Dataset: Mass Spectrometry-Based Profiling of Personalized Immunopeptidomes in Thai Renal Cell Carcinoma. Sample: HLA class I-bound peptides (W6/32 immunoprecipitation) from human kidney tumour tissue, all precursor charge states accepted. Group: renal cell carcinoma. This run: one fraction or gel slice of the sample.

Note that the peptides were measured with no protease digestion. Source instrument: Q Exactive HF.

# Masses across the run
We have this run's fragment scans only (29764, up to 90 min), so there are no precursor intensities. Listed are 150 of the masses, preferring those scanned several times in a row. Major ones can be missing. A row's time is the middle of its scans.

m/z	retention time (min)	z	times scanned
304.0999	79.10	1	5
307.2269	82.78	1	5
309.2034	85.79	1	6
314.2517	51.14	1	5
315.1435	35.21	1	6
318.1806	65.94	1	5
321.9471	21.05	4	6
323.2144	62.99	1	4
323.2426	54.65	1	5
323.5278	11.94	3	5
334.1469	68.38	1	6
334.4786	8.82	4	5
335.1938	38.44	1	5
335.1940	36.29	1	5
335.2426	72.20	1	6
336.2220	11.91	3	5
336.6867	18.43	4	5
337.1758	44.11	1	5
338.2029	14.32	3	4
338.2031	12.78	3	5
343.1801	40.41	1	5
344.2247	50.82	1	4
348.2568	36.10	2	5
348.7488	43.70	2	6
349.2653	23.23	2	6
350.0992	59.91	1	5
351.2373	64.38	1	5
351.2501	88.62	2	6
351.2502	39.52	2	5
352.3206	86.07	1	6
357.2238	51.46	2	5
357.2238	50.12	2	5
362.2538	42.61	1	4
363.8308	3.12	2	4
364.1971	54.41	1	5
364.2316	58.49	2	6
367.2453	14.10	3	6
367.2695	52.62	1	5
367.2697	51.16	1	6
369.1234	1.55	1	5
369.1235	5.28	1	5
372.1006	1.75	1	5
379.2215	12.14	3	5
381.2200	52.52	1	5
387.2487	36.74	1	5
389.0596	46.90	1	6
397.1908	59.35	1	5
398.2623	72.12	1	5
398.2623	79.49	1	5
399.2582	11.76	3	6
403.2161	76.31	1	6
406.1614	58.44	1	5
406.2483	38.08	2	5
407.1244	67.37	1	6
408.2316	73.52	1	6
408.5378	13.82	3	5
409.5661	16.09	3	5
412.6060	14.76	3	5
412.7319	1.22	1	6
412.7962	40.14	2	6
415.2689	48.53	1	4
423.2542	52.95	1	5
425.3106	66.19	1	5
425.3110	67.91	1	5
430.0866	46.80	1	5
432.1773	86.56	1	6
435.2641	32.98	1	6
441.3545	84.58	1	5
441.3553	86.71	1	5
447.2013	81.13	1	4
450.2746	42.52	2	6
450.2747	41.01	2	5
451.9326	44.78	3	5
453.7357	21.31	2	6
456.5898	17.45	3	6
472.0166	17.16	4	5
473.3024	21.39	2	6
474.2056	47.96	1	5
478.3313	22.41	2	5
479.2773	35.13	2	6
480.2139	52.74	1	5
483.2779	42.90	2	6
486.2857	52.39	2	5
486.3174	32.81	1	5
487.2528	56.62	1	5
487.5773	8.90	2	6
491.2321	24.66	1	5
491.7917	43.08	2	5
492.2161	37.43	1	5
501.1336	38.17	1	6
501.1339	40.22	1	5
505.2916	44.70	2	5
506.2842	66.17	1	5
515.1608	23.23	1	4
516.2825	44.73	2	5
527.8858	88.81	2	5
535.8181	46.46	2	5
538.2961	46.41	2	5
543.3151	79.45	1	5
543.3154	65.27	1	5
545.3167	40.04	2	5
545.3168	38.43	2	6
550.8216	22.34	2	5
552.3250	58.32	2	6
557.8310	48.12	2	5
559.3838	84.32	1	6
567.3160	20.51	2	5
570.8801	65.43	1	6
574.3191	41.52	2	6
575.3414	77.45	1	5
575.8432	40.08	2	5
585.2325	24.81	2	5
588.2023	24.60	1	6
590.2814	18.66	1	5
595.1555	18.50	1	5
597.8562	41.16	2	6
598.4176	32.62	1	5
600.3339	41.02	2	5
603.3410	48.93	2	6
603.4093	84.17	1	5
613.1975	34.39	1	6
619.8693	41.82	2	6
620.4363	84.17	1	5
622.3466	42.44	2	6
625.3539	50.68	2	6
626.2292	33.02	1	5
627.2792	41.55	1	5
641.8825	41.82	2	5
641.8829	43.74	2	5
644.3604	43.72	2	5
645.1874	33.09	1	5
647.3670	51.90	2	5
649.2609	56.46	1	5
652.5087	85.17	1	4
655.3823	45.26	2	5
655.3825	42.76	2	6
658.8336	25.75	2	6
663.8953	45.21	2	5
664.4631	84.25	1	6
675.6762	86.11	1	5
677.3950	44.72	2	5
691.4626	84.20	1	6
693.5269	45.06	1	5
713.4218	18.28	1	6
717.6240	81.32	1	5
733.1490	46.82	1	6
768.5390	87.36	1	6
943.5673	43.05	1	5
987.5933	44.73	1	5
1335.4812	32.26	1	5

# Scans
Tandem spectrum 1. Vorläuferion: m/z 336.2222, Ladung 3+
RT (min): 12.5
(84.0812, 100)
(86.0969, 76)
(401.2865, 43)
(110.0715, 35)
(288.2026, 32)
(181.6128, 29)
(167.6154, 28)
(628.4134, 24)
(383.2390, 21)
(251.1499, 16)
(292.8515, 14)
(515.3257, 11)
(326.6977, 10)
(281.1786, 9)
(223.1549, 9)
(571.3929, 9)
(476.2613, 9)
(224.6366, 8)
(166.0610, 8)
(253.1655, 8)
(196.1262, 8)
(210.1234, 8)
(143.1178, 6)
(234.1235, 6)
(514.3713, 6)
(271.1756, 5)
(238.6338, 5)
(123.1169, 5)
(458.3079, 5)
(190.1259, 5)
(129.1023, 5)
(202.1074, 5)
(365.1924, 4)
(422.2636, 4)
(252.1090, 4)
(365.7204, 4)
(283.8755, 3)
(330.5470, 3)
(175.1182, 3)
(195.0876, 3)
Peak annotations: 288.2026 y2 | 401.2865 y3 | 514.3713 y4 | 571.3929 y5 | 628.4134 y6 | 383.2390 y7²⁺ | 190.1259 b3²⁺ | 271.1756 y2-NH3 | 181.6128 b3-NH3²⁺ | 210.1234 b4-NH3²⁺ | 476.2613 b5-NH3 | 238.6338 b5-NH3²⁺ | 330.5470 parent-NH3³⁺ | 195.0876 int HG | 223.1549 int LH-CO | 251.1499 int LH | 252.1090 int HGG | 365.1924 int LHGG | 84.0812 Imm-K-NH3 | 86.0969 Imm-L/I | 110.0715 Imm-H
Best hit: KLHGGILRI
Confidence: 99%
From: Prolyl hydroxylase EGLN3 (EGLN3, Q9H6Z9)

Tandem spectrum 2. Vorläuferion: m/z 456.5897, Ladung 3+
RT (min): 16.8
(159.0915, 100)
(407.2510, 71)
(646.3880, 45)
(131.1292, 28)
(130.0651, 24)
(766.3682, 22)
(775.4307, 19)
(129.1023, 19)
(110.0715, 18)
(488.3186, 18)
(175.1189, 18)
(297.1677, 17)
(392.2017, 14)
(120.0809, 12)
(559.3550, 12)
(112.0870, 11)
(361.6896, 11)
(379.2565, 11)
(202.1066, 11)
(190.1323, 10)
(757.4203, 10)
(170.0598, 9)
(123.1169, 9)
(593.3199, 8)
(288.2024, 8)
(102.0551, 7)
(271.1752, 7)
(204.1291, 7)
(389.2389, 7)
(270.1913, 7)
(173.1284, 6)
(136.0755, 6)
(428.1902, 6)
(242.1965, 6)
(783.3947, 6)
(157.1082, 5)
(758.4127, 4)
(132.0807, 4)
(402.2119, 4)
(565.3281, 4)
Peak annotations: 175.1189 y1 | 288.2024 y2 | 488.3186 y4 | 559.3550 y5 | 646.3880 y6 | 775.4307 y7 | 270.1913 b2 | 407.2510 b3 | 204.1291 b3²⁺ | 297.1677 b4²⁺ | 361.6896 b5²⁺ | 157.1082 y1-H2O | 271.1752 y2-NH3 | 757.4203 y7-H2O | 389.2389 b3-H2O | 242.1965 a2 | 379.2565 a3 | 102.0551 Imm-E | 110.0715 Imm-H | 112.0870 Imm-R-NH3 | 159.0915 Imm-W
Best hit: RIHWESASLLR
Confidence: 99%
From: Complement C3 (C3, P01024)

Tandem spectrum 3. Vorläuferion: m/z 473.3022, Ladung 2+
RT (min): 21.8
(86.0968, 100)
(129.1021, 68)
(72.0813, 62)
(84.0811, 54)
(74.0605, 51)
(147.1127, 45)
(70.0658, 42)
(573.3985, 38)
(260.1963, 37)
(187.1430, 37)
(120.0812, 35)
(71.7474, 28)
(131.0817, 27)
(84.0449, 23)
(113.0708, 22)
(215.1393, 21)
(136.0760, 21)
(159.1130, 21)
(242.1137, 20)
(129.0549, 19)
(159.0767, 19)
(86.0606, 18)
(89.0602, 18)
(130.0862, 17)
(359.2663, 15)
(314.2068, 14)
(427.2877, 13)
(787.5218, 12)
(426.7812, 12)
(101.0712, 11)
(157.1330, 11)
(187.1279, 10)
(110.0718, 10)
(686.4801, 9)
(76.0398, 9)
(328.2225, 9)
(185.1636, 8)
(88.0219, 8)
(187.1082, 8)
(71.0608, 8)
Peak annotations: 147.1127 y1 | 260.1963 y2 | 359.2663 y3 | 573.3985 y5 | 686.4801 y6 | 787.5218 y7 | 159.0767 b2 | 129.1021 y1-H2O | 130.0862 y1-NH3 | 242.1137 b3-H2O | 131.0817 a2 | 314.2068 int TLV | 328.2225 int ITL | 427.2877 int ITLV | 72.0813 Imm-V | 74.0605 Imm-T | 84.0811 Imm-K-NH3 | 86.0968 Imm-L/I
Best hit: GTTITLVLK
Confidence: 99%
From: Endoplasmin (HSP90B1, P14625)

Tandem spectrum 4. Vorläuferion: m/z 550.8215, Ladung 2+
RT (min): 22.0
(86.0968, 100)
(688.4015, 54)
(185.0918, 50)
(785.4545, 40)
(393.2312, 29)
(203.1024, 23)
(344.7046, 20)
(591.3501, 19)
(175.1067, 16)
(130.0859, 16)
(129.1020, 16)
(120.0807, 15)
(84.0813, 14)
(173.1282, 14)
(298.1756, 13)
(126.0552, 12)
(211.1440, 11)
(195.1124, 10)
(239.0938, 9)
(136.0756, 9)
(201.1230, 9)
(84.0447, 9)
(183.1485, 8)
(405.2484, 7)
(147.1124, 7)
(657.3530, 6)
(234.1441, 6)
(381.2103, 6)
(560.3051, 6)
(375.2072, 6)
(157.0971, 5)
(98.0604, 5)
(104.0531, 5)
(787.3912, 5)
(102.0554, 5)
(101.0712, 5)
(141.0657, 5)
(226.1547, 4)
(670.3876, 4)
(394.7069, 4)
Peak annotations: 147.1124 y1 | 234.1441 y2 | 381.2103 y3 | 591.3501 y5 | 688.4015 y6 | 344.7046 y6²⁺ | 785.4545 y7 | 393.2312 y7²⁺ | 203.1024 b2 | 129.1020 y1-H2O | 130.0859 y1-NH3 | 670.3876 y6-H2O | 185.0918 b2-H2O | 298.1756 b3-H2O | 175.1067 a2 | 183.1485 int LP-CO | 195.1124 int PP | 211.1440 int LP | 405.2484 int LPPP | 84.0813 Imm-K-NH3 | 86.0968 Imm-L/I | 120.0807 Imm-F
Best hit: TTLPPPLFSK
Confidence: 99%
From: GPI ethanolamine phosphate transferase 2, catalytic subunit (PIGG, Q5H8A4)

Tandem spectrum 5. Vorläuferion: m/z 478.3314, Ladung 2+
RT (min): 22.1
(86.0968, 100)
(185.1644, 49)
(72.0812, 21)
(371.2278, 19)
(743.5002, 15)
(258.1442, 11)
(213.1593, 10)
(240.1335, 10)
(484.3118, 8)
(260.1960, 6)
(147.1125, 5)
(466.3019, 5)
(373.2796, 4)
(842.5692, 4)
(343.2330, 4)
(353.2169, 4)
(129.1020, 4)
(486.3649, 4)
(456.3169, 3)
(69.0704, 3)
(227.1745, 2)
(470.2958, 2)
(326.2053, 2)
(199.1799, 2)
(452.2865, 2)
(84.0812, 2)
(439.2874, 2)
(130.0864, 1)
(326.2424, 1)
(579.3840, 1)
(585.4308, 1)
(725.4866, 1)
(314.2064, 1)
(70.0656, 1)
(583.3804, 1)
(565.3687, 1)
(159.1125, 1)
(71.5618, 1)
Peak annotations: 147.1125 y1 | 260.1960 y2 | 373.2796 y3 | 486.3649 y4 | 585.4308 y5 | 743.5002 y7 | 842.5692 y8 | 213.1593 b2 | 371.2278 b4 | 470.2958 b5 | 583.3804 b6 | 129.1020 y1-H2O | 130.0864 y1-NH3 | 725.4866 y7-H2O | 353.2169 b4-H2O | 452.2865 b5-H2O | 565.3687 b6-H2O | 185.1644 a2 | 343.2330 a4 | 199.1799 int LI-CO | 227.1745 int LI | 240.1335 int VGT-H2O | 258.1442 int VGT | 314.2064 int TVL | 326.2424 int VLI | 72.0812 Imm-V | 84.0812 Imm-K-NH3 | 86.0968 Imm-L/I
Best hit: IVGTVLIIK
Confidence: 99%
From: HLA class II histocompatibility antigen, DP alpha 1 chain (HLA-DPA1, P20036)

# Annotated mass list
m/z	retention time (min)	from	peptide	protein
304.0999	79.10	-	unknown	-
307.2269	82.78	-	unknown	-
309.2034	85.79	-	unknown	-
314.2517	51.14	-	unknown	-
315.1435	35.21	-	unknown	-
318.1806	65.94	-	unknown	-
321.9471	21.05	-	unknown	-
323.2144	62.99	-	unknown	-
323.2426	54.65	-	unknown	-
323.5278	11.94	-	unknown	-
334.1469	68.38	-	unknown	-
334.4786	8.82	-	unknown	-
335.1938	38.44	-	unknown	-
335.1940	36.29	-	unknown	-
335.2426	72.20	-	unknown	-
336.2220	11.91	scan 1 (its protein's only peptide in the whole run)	KLHGGILRI	EGLN3 (rests on one peptide)
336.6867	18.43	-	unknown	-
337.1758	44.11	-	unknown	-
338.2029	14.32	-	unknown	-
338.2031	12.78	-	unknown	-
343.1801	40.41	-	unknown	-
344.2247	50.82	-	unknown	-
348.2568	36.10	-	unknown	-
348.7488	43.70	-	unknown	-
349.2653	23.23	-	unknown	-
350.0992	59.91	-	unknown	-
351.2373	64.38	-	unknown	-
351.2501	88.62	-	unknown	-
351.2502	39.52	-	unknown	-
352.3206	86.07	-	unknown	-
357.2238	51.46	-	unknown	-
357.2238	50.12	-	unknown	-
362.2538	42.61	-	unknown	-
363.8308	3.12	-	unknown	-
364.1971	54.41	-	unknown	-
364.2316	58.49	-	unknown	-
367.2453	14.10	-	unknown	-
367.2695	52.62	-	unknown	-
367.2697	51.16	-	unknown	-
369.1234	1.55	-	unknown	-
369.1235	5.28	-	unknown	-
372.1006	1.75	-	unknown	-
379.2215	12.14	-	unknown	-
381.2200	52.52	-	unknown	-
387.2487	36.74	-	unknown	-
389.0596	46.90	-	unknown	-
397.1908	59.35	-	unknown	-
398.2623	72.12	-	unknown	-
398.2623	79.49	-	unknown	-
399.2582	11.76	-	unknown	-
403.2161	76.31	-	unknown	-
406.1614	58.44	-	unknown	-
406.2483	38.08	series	probably a PEG-type polymer or detergent, in a series with steps of C2H4O	-
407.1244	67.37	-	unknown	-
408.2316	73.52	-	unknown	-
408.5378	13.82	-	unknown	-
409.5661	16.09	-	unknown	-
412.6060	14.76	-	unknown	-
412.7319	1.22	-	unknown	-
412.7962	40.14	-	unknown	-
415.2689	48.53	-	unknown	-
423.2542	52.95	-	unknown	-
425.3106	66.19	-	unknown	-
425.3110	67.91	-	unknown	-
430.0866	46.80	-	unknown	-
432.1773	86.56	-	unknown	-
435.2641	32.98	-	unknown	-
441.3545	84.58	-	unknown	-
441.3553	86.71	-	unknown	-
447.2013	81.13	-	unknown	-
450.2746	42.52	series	probably a PEG-type polymer or detergent, in a series with steps of C2H4O	-
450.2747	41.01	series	probably a PEG-type polymer or detergent, in a series with steps of C2H4O	-
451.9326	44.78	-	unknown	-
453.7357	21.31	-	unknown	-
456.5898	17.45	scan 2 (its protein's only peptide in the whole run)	RIHWESASLLR	C3 (rests on one peptide)
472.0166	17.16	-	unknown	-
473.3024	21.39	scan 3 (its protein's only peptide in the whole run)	GTTITLVLK	HSP90B1 (rests on one peptide)
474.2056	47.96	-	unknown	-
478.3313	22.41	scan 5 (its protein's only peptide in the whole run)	IVGTVLIIK	HLA-DPA1 (rests on one peptide)
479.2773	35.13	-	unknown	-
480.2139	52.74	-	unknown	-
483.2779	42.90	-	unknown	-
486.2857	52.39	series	probably a PEG-type polymer or detergent, in a series with steps of C2H4O	-
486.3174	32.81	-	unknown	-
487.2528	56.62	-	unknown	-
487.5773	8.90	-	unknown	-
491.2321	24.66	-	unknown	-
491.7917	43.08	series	probably a PEG-type polymer or detergent, in a series with steps of C2H4O	-
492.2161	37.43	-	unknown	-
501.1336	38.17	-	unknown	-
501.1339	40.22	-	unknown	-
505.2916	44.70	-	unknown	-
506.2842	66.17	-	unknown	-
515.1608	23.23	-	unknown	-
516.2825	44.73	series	probably a PEG-type polymer or detergent, in a series with steps of C2H4O	-
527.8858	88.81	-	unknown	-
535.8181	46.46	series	probably a PEG-type polymer or detergent, in a series with steps of C2H4O	-
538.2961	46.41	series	probably a PEG-type polymer or detergent, in a series with steps of C2H4O	-
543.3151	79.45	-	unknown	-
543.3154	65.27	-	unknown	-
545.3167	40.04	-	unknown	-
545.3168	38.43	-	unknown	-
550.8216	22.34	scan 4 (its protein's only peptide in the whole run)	TTLPPPLFSK	PIGG (rests on one peptide)
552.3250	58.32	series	probably a PEG-type polymer or detergent, in a series with steps of C2H4O	-
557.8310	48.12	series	probably a PEG-type polymer or detergent, in a series with steps of C2H4O	-
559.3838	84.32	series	probably a PEG-type polymer or detergent, in a series with steps of C2H4O	-
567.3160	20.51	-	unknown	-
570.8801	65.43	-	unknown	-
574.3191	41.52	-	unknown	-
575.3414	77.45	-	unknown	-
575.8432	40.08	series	probably a PEG-type polymer or detergent, in a series with steps of C2H4O	-
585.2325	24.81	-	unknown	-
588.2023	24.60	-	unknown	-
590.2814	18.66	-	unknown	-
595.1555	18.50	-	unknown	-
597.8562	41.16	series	probably a PEG-type polymer or detergent, in a series with steps of C2H4O	-
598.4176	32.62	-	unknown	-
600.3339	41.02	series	probably a PEG-type polymer or detergent, in a series with steps of C2H4O	-
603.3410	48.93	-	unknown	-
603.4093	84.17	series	probably a PEG-type polymer or detergent, in a series with steps of C2H4O	-
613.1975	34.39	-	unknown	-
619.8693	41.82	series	probably a PEG-type polymer or detergent, in a series with steps of C2H4O	-
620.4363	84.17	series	probably a PEG-type polymer or detergent, in a series with steps of C2H4O	-
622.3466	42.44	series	probably a PEG-type polymer or detergent, in a series with steps of C2H4O	-
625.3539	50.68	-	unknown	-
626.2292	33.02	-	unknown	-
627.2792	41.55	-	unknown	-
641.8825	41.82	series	probably a PEG-type polymer or detergent, in a series with steps of C2H4O	-
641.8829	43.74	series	probably a PEG-type polymer or detergent, in a series with steps of C2H4O	-
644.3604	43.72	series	probably a PEG-type polymer or detergent, in a series with steps of C2H4O	-
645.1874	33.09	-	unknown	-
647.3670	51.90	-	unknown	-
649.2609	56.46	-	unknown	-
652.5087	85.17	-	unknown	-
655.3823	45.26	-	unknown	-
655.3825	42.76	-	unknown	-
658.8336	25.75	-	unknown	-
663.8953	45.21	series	probably a PEG-type polymer or detergent, in a series with steps of C2H4O	-
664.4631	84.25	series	probably a PEG-type polymer or detergent, in a series with steps of C2H4O	-
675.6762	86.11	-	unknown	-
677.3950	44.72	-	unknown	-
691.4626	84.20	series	probably a PEG-type polymer or detergent, in a series with steps of C2H4O	-
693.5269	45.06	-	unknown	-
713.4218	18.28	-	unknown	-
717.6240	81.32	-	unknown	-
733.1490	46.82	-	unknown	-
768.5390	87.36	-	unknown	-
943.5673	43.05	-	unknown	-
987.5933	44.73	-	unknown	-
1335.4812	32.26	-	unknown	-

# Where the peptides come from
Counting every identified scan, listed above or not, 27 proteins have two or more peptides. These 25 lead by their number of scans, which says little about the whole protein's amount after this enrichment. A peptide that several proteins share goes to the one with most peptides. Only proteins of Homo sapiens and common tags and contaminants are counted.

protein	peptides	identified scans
Exostosin-2 (EXT2, Q93063)	2	6
Aryl hydrocarbon receptor (AHR, P35869)	2	6
HLA class II histocompatibility antigen, DR alpha chain (HLA-DRA, P01903)	2	5
Fibrinogen gamma chain (FGG, P02679)	4	4
Histone H2A type 1-B/E (H2AC4, P04908) (or a close relative)	3	4
Neuroblast differentiation-associated protein AHNAK (AHNAK, Q09666)	3	4
Vimentin (VIM, P08670)	3	4
Serine/threonine-protein kinase Kist (UHMK1, Q8TAS1)	3	4
Peptidyl-prolyl cis-trans isomerase FKBP9 (FKBP9, O95302)	2	4
Transformation/transcription domain-associated protein (TRRAP, Q9Y4A5)	2	4
Talin-1 (TLN1, Q9Y490)	3	3
ATP-binding cassette sub-family G member 1 (ABCG1, P45844)	2	3
Probable phospholipid-transporting ATPase IIA (ATP9A, O75110) (or a close relative)	2	3
E3 ubiquitin-protein ligase HECTD1 (HECTD1, Q9ULT8)	2	3
Acyl-CoA dehydrogenase family member 10 (ACAD10, Q6JQN1)	2	3
PDZ domain-containing protein 11 (PDZD11, Q5EBL8)	2	3
Protein ELYS (AHCTF1, Q8WYP5)	2	2
Cytoplasmic dynein 1 heavy chain 1 (DYNC1H1, Q14204)	2	2
Protein S100-A10 (S100A10, P60903)	2	2
Heat shock cognate 71 kDa protein (HSPA8, P11142)	2	2
Nuclear receptor corepressor 2 (NCOR2, Q9Y618)	2	2
Ras GTPase-activating-like protein IQGAP1 (IQGAP1, P46940) (or a close relative)	2	2
Alpha-1-antichymotrypsin (SERPINA3, P01011)	2	2
Histone-lysine N-methyltransferase ASH1L (ASH1L, Q9NR48)	2	2
Endoplasmic reticulum transmembrane helix translocase (ATP13A1, Q9HD20)	2	2